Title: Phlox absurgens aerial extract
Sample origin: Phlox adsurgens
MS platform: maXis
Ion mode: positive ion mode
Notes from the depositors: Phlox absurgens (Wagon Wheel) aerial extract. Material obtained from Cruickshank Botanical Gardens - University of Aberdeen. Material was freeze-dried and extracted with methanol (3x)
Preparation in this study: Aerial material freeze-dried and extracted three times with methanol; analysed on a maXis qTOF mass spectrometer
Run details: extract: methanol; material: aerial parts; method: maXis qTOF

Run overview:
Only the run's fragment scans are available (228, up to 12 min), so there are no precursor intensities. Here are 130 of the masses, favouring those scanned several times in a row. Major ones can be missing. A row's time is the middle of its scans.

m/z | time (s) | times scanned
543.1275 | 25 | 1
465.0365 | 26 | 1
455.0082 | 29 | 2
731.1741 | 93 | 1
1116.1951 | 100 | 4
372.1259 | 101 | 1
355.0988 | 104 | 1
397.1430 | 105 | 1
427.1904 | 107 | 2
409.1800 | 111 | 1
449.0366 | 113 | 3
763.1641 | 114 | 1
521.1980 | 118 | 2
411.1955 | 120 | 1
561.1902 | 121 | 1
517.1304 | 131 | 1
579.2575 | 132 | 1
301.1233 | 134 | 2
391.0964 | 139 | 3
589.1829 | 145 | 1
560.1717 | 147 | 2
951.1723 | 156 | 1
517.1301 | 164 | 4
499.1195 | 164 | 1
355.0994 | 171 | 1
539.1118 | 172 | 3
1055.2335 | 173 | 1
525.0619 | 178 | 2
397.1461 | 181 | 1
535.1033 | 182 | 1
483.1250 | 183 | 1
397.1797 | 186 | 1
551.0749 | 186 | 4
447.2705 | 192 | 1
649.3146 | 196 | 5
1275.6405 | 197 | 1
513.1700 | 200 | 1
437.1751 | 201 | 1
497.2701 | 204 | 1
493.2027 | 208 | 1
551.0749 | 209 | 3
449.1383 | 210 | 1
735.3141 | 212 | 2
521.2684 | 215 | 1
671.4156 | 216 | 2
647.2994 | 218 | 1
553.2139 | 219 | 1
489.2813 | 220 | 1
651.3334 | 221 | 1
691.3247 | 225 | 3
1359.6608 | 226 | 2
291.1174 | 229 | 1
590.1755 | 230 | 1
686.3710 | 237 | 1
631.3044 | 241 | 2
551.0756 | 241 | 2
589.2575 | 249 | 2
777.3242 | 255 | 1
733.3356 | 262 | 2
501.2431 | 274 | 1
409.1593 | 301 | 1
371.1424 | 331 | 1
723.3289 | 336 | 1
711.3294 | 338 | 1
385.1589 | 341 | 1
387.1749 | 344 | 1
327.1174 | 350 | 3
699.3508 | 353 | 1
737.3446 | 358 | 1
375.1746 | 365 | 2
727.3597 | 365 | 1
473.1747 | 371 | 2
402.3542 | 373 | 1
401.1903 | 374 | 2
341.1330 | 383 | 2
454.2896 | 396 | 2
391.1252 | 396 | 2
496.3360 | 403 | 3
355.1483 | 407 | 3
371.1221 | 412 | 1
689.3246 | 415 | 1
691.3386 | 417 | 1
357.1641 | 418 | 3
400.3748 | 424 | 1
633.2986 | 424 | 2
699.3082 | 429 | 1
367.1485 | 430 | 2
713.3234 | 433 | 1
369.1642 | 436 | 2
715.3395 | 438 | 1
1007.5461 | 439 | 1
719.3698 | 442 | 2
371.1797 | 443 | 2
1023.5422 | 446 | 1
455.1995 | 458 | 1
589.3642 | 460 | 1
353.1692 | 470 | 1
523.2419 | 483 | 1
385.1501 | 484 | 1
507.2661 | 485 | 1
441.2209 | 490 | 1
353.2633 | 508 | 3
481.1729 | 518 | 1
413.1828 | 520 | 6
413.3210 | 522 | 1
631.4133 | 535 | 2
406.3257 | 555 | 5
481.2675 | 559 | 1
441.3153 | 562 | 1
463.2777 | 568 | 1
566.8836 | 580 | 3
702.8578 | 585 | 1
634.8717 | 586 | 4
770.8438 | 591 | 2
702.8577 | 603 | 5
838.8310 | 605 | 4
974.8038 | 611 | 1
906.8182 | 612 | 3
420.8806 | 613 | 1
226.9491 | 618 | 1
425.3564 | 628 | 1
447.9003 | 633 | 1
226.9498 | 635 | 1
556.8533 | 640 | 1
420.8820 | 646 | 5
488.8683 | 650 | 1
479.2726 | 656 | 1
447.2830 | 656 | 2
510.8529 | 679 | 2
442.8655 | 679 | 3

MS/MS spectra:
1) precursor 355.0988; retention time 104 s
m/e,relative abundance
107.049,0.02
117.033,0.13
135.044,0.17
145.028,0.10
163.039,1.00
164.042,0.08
Neutral formula C16H18O9 ([M+H]+); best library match Chlorogenic Acid, SMILES O=C(C=Cc1ccc(O)c(O)c1)OC1CC(O)(C(=O)O)CC(O)C1O. Could also be Cryptochlorogenic acid (O=C(C=Cc1ccc(O)c(O)c1)OC1C(O)CC(O)(C(=O)O)CC1O).
Assigned peaks: 107.049 = C7H7O+; 117.033 = C8H5O+; 135.044 = C8H7O2+; 145.028 = C9H5O2+; 163.039 = C9H7O3+

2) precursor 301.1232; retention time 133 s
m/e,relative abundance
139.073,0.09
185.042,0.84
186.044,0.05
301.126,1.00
C12H22NaO7+; most likely C12H22O7 as [M+Na]+. No structure assigned.
Assigned peaks: 139.073 = C6H12NaO2+; 185.042 = C6H10NaO5+; 301.126 = precursor

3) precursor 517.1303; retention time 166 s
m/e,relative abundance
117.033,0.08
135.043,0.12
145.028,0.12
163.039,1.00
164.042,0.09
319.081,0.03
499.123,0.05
[M+H]+ of Isochlorogenic acid A (C25H24O12); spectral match. O=C(C=Cc1ccc(O)c(O)c1)OC1CC(O)(C(=O)O)CC(OC(=O)C=Cc2ccc(O)c(O)c2)C1O Alternative with the same formula: 3,4-di-O-caffeoylquinic acid (O=C(C=Cc1ccc(O)c(O)c1)OC1CC(O)(C(=O)O)CC(O)C1OC(=O)C=Cc1ccc(O)c(O)c1). Belongs to Organic oxygen compounds / Organooxygen compounds.
Assigned peaks: 117.033 = C8H5O+; 135.043 = C8H7O2+; 145.028 = C9H5O2+; 163.039 = C9H7O3+; 319.081 = C16H15O7+; 499.123 = C25H23O11+

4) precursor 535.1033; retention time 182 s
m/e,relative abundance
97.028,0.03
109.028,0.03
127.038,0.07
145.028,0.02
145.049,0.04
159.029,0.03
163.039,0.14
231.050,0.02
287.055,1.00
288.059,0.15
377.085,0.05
[M+H]+ of C24H22O14; a weak lead is UNII-Y21Y84KXUM, O=C(O)CC(=O)OCC1OC(Oc2c(-c3ccc(O)cc3)oc3cc(O)cc(O)c3c2=O)C(O)C(O)C1O or something close to it.
Assigned peaks: 127.038 = C6H7O3+; 145.049 = C6H9O4+; 163.039 = C9H7O3+; 287.055 = C15H11O6+; 377.085 = C18H17O9+

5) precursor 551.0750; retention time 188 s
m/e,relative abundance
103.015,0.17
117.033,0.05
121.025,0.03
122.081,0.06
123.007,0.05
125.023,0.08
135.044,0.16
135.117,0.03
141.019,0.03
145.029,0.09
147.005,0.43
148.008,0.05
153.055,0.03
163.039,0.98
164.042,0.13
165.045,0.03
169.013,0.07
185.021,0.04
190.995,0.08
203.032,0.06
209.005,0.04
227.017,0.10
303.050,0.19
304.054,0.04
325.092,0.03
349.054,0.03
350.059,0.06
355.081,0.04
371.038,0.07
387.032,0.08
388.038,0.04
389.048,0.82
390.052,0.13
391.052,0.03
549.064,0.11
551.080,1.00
Tentatively O=C(C=Cc1ccc(O)c(O)c1)OC1C=C(C(=O)O)OC(C(=O)O)C1OC(=O)C=Cc1ccc(O)c(O)c1 (C25H20O13, [M+Na]+).
Ranked candidates for C25H20O13 [M+Na]+: O=C(C=Cc1ccc(O)c(O)c1)OC1C=C(C(=O)O)OC(C(=O)O)C1OC(=O)C=Cc1ccc(O)c(O)c1: 0.54; something else: 0.46
Assigned peaks: 103.015 = C5H4NaO+; 117.033 = C8H5O+; 125.023 = C6H5O3+; 135.044 = C8H7O2+; 145.029 = C9H5O2+; 147.005 = C6H4NaO3+; 163.039 = C9H7O3+; 169.013 = C7H5O5+; 190.995 = C7H4NaO5+; 203.032 = C9H8NaO4+; 303.050 = C15H11O7+; 355.081 = C19H15O7+; 551.080 = precursor

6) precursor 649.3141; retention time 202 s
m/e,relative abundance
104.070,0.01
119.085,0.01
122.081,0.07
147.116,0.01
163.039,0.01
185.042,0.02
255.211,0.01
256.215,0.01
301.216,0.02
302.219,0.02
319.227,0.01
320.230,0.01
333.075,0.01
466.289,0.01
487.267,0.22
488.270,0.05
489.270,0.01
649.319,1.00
C32H50NaO12+; most likely C32H50O12 as [M+Na]+. No structure assigned. Likely class: Prenol lipids.
Ranked candidates for C32H50O12 [M+Na]+: C=C1C2CCC3C4(C)CCCC(C)(C(=O)OC5OC(CO)C(O)C(O)C5O)C4CCC3(C2)C1OC1OC(C)C(O)C(O)C1O: 0.15; C=C1CC23CCC4C(C)(C(=O)OC5OC(CO)C(O)C(O)C5O)CCCC4(C)C2CC(OC2OC(C)C(O)C(O)C2O)C1C3 (in silico): 0.08; C=C1CC23CCC4C(C)(C(=O)OC5OC(CO)C(O)C(O)C5O)CCCC4(C)C2CCC1(OC1CC(O)C(O)C(CO)O1)C3: 0.06; C=C1CC23CCC4C(C)(C(=O)OC5OC(CO)C(O)C(O)C5O)CCCC4(C)C2CCC1(OC1OC(CO)CC(O)C1O)C3: 0.04; something else: 0.67
Assigned peaks: 163.039 = C9H7O3+; 185.042 = C6H10NaO5+; 255.211 = C19H27+; 301.216 = C20H29O2+; 319.227 = C20H31O3+; 649.319 = precursor

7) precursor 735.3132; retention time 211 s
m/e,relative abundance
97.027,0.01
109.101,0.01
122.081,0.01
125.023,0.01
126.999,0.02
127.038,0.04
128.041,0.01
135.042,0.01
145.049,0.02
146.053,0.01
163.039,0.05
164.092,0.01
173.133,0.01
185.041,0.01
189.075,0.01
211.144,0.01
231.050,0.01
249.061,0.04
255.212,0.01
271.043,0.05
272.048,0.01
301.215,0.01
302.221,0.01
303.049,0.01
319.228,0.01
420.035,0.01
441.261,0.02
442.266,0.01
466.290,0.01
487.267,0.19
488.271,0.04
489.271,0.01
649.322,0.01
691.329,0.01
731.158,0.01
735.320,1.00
C35H52NaO15+; most likely C35H52O15 as [M+Na]+. No structure assigned.
Assigned peaks: 126.999 = C3H4NaO4+; 127.038 = C6H7O3+; 145.049 = C6H9O4+; 163.039 = C9H7O3+; 185.041 = C6H10NaO5+; 231.050 = C9H11O7+; 271.043 = C9H12NaO8+; 301.215 = C20H29O2+; 303.049 = C15H11O7+; 691.329 = C34H52NaO13+; 735.320 = precursor

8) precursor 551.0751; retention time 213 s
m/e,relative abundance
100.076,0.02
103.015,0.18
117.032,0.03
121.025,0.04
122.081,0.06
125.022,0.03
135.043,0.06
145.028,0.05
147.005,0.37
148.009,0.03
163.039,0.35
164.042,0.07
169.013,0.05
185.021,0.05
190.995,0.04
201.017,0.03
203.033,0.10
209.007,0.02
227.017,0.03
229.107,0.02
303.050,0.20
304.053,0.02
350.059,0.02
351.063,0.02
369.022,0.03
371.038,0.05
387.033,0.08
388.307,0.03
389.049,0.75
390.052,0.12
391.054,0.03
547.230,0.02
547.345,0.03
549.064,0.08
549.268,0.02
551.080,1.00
Tentatively O=C(C=Cc1ccc(O)c(O)c1)OC1C=C(C(=O)O)OC(C(=O)O)C1OC(=O)C=Cc1ccc(O)c(O)c1 (C25H20O13, [M+Na]+).
Ranked candidates for C25H20O13 [M+Na]+: O=C(C=Cc1ccc(O)c(O)c1)OC1C=C(C(=O)O)OC(C(=O)O)C1OC(=O)C=Cc1ccc(O)c(O)c1: 0.54; something else: 0.46
Assigned peaks: 103.015 = C5H4NaO+; 121.025 = C5H6NaO2+; 125.022 = C6H5O3+; 135.043 = C8H7O2+; 145.028 = C9H5O2+; 147.005 = C6H4NaO3+; 163.039 = C9H7O3+; 169.013 = C7H5O5+; 185.021 = C9H6NaO3+; 190.995 = C7H4NaO5+; 203.033 = C11H7O4+; 227.017 = C9H7O7+; 303.050 = C15H11O7+; 389.049 = C18H13O10+; 551.080 = precursor

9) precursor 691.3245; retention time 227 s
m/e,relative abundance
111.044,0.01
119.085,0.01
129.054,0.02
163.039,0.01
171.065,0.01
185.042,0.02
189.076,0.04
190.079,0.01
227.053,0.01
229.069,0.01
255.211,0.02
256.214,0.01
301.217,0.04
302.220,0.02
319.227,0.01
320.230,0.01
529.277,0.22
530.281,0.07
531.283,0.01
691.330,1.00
C34H52NaO13+; most likely C34H52O13 as [M+Na]+. No structure assigned. Likely class: Prenol lipids.
Assigned peaks: 111.044 = C6H7O2+; 129.054 = C6H9O3+; 185.042 = C6H10NaO5+; 189.076 = C8H13O5+; 255.211 = C19H27+; 301.217 = C20H29O2+; 691.330 = precursor

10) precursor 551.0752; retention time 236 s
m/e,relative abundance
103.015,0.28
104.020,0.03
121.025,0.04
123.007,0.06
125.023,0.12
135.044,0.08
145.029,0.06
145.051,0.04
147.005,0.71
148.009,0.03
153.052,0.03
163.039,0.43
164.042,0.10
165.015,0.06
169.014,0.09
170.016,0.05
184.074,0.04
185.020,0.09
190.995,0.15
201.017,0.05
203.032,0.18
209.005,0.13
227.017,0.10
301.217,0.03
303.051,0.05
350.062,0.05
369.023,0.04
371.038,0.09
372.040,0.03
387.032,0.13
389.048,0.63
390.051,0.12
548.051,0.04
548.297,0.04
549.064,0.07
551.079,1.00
Tentatively O=C(C=Cc1ccc(O)c(O)c1)OC1C=C(C(=O)O)OC(C(=O)O)C1OC(=O)C=Cc1ccc(O)c(O)c1 (C25H20O13, [M+Na]+).
Ranked candidates for C25H20O13 [M+Na]+: O=C(C=Cc1ccc(O)c(O)c1)OC1C=C(C(=O)O)OC(C(=O)O)C1OC(=O)C=Cc1ccc(O)c(O)c1: 0.53; something else: 0.47
Assigned peaks: 103.015 = C5H4NaO+; 121.025 = C5H6NaO2+; 125.023 = C6H5O3+; 135.044 = C8H7O2+; 145.029 = C9H5O2+; 147.005 = C6H4NaO3+; 153.052 = C6H10NaO3+; 163.039 = C9H7O3+; 165.015 = C6H6NaO4+; 185.020 = C9H6NaO3+; 190.995 = C7H4NaO5+; 203.032 = C9H8NaO4+; 209.005 = C7H6NaO6+; 371.038 = C18H11O9+; 389.048 = C16H14NaO10+; 551.079 = precursor

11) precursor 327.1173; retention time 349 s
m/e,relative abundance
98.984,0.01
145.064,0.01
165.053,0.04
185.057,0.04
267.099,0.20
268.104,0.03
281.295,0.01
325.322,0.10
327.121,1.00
C17H20NaO5+; most likely C17H20O5 as [M+Na]+. No structure assigned.
Ranked candidates for C17H20O5 [M+Na]+: 9-acetoxy-8,10-epoxythymol 3-O-tiglate, CC=C(C)C(=O)Oc1cc(C)ccc1C1(COC(C)=O)CO1: 0.18; something else: 0.82
Assigned peaks: 145.064 = C10H9O+; 165.053 = C7H10NaO3+; 185.057 = C10H10NaO2+; 267.099 = C15H16NaO3+; 327.121 = precursor

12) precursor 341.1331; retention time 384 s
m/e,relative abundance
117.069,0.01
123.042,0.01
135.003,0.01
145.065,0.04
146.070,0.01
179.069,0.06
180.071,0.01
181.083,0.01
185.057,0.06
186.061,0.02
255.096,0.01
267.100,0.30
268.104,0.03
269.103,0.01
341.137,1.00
C18H22NaO5+; most likely C18H22O5 as [M+Na]+. No structure assigned.
Ranked candidates for C18H22O5 [M+Na]+: CC=C(C)C(=O)Oc1cc(C)ccc1C1(COC(=O)CC)CO1 (in silico): 0.14; CC=C(C)C(=O)OCC(=COC(=O)CC)c1ccc(C)cc1O (in silico): 0.03; something else: 0.83
Assigned peaks: 145.065 = C10H9O+; 185.057 = C10H10NaO2+; 267.100 = C17H15O3+; 341.137 = precursor

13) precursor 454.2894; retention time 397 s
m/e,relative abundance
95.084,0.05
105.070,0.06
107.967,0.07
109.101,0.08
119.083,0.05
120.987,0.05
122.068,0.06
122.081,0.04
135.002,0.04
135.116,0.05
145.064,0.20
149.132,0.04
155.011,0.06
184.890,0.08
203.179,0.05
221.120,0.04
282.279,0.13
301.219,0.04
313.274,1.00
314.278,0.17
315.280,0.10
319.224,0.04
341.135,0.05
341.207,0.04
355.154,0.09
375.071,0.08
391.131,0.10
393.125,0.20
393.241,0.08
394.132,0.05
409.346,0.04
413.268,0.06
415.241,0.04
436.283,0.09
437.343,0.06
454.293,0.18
Level 3: LPE 16:0 | C21H44NO7P | [M+H]+.
Assigned peaks: 95.084 = C7H11+; 105.070 = C8H9+; 109.101 = C8H13+; 122.081 = C4H12NO3+; 135.116 = C10H15+; 145.064 = C10H9O+; 149.132 = C11H17+; 203.179 = C15H23+; 282.279 = C18H36NO+; 313.274 = C19H37O3+; 436.283 = C21H43NO6P+; 454.293 = precursor

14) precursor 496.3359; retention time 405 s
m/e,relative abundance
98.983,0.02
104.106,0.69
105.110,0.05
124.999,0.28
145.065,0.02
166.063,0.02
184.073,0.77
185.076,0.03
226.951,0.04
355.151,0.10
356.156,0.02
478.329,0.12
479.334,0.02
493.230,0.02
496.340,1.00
Level 3: LPC 16:0 | C24H50NO7P | [M+H]+.
Assigned peaks: 104.106 = C5H14NO+; 124.999 = C2H6O4P+; 184.073 = C5H15NO4P+; 478.329 = C24H49NO6P+; 496.340 = precursor

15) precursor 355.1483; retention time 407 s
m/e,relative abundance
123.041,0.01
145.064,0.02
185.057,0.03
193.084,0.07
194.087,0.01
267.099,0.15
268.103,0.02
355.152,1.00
C19H24NaO5+; most likely C19H24O5 as [M+Na]+. No structure assigned. Likely class: Phenol esters.
Ranked candidates for C19H24O5 [M+Na]+: CC=C(C)C(=O)Oc1cc(C)ccc1C1(COC(=O)C(C)C)CO1: 0.34; CC=C(C)C(=O)OCC1(c2ccc(C)cc2OC(=O)C(C)C)CO1: 0.04; something else: 0.62
Assigned peaks: 123.041 = C5H8NaO2+; 145.064 = C10H9O+; 185.057 = C10H10NaO2+; 193.084 = C9H14NaO3+; 267.099 = C15H16NaO3+; 355.152 = precursor

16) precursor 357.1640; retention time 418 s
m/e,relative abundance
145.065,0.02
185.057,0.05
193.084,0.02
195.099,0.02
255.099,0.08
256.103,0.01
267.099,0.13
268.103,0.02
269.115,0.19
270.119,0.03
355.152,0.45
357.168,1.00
C19H26NaO5+; most likely C19H26O5 as [M+Na]+. No structure assigned.
Ranked candidates for C19H26O5 [M+Na]+: CCC(C)C(=O)OCC1(c2ccc(C)cc2OC(=O)C(C)C)CO1: 0.19; something else: 0.81
Assigned peaks: 145.065 = C10H9O+; 185.057 = C10H10NaO2+; 193.084 = C9H14NaO3+; 195.099 = C9H16NaO3+; 255.099 = C14H16NaO3+; 267.099 = C15H16NaO3+; 269.115 = C15H18NaO3+; 357.168 = precursor

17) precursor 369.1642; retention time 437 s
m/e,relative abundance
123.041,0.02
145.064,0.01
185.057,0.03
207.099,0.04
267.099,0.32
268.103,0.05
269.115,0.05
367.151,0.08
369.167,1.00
C20H26NaO5+; most likely C20H26O5 as [M+Na]+. No structure assigned.
Ranked candidates for C20H26O5 [M+Na]+: CC=C(C)C(=O)Oc1cc(C)ccc1C1(COC(=O)CC(C)C)CO1: 0.46; something else: 0.54
Assigned peaks: 123.041 = C5H8NaO2+; 185.057 = C10H10NaO2+; 207.099 = C10H16NaO3+; 267.099 = C15H16NaO3+; 269.115 = C15H18NaO3+; 369.167 = precursor

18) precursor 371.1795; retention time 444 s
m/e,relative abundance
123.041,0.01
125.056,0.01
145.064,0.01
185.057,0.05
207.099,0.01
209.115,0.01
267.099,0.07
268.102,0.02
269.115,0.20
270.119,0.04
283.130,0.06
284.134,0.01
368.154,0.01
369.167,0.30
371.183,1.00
C20H28NaO5+; most likely C20H28O5 as [M+Na]+. No structure assigned.
Ranked candidates for C20H28O5 [M+Na]+: Cc1ccc(C2(COC(=O)CC(C)C)CO2)c(OC(=O)CC(C)C)c1: 0.08; C=C(C(=O)CC=C(C)C)C1CC2OC2(C)C(=O)C1OC(=O)CC(C)C: 0.03; something else: 0.89
Assigned peaks: 185.057 = C10H10NaO2+; 207.099 = C10H16NaO3+; 267.099 = C15H16NaO3+; 269.115 = C15H18NaO3+; 283.130 = C16H20NaO3+; 371.183 = precursor

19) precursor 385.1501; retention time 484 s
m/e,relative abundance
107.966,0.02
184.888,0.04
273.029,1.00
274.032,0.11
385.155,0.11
Likely 2-Ethylhexyl diphenyl phosphate, CCCCC(CC)COP(=O)(Oc1ccccc1)Oc1ccccc1 (C20H27O4P, [M+Na]+).
Ranked candidates for C20H27O4P [M+Na]+: 2-Ethylhexyl diphenyl phosphate, CCCCC(CC)COP(=O)(Oc1ccccc1)Oc1ccccc1: 0.80; something else: 0.20
Assigned peaks: 273.029 = C12H11NaO4P+; 385.155 = precursor

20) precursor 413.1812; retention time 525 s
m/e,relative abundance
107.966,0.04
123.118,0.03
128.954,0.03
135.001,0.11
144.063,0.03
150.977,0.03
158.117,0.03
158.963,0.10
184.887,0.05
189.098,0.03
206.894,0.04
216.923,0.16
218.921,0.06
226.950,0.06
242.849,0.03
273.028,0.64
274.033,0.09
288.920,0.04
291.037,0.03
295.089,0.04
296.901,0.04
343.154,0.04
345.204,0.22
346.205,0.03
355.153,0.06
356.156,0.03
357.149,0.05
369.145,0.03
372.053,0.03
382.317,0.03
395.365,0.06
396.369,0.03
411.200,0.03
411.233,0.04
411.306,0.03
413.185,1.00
Tentatively Isodecyl diphenyl phosphate, CC(C)CCCCCCCOP(=O)(Oc1ccccc1)Oc1ccccc1 (C22H31O4P, [M+Na]+).

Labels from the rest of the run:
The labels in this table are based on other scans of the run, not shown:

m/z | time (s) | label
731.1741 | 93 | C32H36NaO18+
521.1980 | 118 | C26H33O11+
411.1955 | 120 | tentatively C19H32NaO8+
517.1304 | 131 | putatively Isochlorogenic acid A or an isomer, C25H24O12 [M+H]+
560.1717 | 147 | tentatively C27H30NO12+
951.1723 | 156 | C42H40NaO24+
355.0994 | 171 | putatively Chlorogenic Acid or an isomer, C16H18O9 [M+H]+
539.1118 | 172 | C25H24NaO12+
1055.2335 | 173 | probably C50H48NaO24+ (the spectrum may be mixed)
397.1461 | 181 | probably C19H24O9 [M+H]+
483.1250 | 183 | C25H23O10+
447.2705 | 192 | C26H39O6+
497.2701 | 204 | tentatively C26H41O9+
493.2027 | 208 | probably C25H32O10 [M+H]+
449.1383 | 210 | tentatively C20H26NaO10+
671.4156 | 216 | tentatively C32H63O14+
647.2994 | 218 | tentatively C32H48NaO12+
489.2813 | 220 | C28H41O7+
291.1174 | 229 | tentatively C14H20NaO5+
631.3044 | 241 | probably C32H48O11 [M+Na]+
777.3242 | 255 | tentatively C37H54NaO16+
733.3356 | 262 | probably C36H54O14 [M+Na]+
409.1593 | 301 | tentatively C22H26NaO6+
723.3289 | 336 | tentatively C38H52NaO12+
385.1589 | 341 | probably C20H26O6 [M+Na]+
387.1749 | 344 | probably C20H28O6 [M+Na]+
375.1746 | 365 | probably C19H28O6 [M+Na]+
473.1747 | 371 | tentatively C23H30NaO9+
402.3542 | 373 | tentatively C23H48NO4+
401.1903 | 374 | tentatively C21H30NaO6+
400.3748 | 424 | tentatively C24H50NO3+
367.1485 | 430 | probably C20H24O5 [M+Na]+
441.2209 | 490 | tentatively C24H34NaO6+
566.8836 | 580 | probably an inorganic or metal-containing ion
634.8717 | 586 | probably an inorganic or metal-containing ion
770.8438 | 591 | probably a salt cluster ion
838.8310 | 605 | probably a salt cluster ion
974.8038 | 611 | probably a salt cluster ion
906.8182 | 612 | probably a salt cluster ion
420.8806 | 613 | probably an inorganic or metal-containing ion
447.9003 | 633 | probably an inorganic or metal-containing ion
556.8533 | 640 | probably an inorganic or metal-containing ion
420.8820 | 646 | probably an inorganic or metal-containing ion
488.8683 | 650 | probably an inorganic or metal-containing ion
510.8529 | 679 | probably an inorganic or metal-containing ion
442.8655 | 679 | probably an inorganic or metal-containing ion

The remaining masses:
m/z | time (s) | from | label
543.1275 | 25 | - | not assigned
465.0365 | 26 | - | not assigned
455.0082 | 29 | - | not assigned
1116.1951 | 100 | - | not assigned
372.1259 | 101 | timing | probably [M+NH4]+ of the molecule that gives 355.0988 (putatively Chlorogenic Acid or an isomer)
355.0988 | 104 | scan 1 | putatively Chlorogenic Acid or an isomer, C16H18O9 [M+H]+
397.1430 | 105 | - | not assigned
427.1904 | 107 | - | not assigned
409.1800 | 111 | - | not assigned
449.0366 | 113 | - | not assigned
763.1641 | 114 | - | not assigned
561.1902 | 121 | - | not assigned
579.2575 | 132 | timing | probably [2M+Na]+ of the molecule that gives 301.1233 (C12H22O7)
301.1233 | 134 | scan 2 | probably C12H22O7 [M+Na]+
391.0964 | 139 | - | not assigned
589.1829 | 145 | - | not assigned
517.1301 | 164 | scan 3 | putatively Isochlorogenic acid A or an isomer, C25H24O12 [M+H]+
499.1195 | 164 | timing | probably [M+H-H2O]+ of the molecule that gives 517.1301 (putatively Isochlorogenic acid A or an isomer)
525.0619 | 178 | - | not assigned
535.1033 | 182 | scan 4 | tentatively UNII-Y21Y84KXUM or an isomer, C24H22O14 [M+H]+
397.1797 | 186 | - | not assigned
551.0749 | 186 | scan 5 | tentatively O=C(C=Cc1ccc(O)c(O)c1)OC1C=C(C(=O)O)OC(C(=O)O)C1OC(=O)C=Cc1ccc(O)c(O)c1, C25H20O13 [M+Na]+
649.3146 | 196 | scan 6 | probably C32H50O12 [M+Na]+
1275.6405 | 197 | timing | probably [2M+Na]+ of the molecule that gives 649.3146 (C32H50O12)
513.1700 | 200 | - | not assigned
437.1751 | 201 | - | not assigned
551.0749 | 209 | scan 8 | tentatively O=C(C=Cc1ccc(O)c(O)c1)OC1C=C(C(=O)O)OC(C(=O)O)C1OC(=O)C=Cc1ccc(O)c(O)c1, C25H20O13 [M+Na]+
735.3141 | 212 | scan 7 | probably C35H52O15 [M+Na]+
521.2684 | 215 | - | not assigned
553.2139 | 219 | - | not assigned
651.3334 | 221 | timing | probably [M+H-H2O]+ of the molecule that gives 691.3247 (C34H52O13)
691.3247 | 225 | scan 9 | probably C34H52O13 [M+Na]+
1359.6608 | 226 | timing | probably [2M+Na]+ of the molecule that gives 691.3247 (C34H52O13)
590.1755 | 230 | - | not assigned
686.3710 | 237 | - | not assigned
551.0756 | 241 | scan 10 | tentatively O=C(C=Cc1ccc(O)c(O)c1)OC1C=C(C(=O)O)OC(C(=O)O)C1OC(=O)C=Cc1ccc(O)c(O)c1, C25H20O13 [M+Na]+
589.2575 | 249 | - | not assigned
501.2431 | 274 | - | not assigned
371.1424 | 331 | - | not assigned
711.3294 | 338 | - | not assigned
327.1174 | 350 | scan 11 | probably C17H20O5 [M+Na]+
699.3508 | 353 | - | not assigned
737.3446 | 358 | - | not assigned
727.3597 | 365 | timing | probably [2M+Na]+ of the molecule that gives 375.1746 (C19H28O6)
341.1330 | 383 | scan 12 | probably C18H22O5 [M+Na]+
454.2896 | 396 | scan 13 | LPE 16:0, C21H44NO7P [M+H]+
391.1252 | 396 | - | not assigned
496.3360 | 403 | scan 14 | LPC 16:0, C24H50NO7P [M+H]+
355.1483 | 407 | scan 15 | probably C19H24O5 [M+Na]+
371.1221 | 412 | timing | probably [M+K]+ of the molecule that gives 355.1483 (C19H24O5)
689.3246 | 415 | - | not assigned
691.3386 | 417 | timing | probably [2M+Na]+ of the molecule that gives 357.1641 (C19H26O5)
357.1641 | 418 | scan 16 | probably C19H26O5 [M+Na]+
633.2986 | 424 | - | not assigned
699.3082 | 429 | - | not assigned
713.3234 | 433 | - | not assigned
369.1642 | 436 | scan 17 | probably C20H26O5 [M+Na]+
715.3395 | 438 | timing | probably [2M+Na]+ of the molecule that gives 369.1642 (C20H26O5)
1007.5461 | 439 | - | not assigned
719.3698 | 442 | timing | probably [2M+Na]+ of the molecule that gives 371.1797 (C20H28O5)
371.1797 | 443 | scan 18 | probably C20H28O5 [M+Na]+
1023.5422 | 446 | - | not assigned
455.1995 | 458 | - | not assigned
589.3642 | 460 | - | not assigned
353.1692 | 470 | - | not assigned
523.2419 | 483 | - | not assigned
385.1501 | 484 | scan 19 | likely 2-Ethylhexyl diphenyl phosphate, C20H27O4P [M+Na]+, usually a lab contaminant
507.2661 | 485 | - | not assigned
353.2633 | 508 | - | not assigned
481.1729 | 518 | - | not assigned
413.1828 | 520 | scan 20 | tentatively Isodecyl diphenyl phosphate, C22H31O4P [M+Na]+, usually a lab contaminant
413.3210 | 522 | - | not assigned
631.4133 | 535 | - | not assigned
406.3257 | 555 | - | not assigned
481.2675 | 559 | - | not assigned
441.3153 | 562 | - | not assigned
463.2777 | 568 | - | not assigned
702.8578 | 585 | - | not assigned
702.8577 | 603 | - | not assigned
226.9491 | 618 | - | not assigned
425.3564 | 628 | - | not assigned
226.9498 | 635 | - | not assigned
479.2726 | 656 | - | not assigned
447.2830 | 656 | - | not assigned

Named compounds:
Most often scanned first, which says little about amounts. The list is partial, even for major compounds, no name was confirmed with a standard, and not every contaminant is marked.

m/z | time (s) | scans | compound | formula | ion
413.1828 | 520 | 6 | tentatively Isodecyl diphenyl phosphate, usually a lab contaminant | C22H31O4P | [M+Na]+
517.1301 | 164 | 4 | putatively Isochlorogenic acid A or an isomer | C25H24O12 | [M+H]+
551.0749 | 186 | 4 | tentatively O=C(C=Cc1ccc(O)c(O)c1)OC1C=C(C(=O)O)OC(C(=O)O)C1OC(=O)C=Cc1ccc(O)c(O)c1 | C25H20O13 | [M+Na]+
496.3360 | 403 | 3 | LPC 16:0 | C24H50NO7P | [M+H]+
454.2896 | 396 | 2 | LPE 16:0 | C21H44NO7P | [M+H]+
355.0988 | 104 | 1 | putatively Chlorogenic Acid or an isomer | C16H18O9 | [M+H]+
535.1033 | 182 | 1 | tentatively UNII-Y21Y84KXUM or an isomer | C24H22O14 | [M+H]+
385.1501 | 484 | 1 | likely 2-Ethylhexyl diphenyl phosphate, usually a lab contaminant | C20H27O4P | [M+Na]+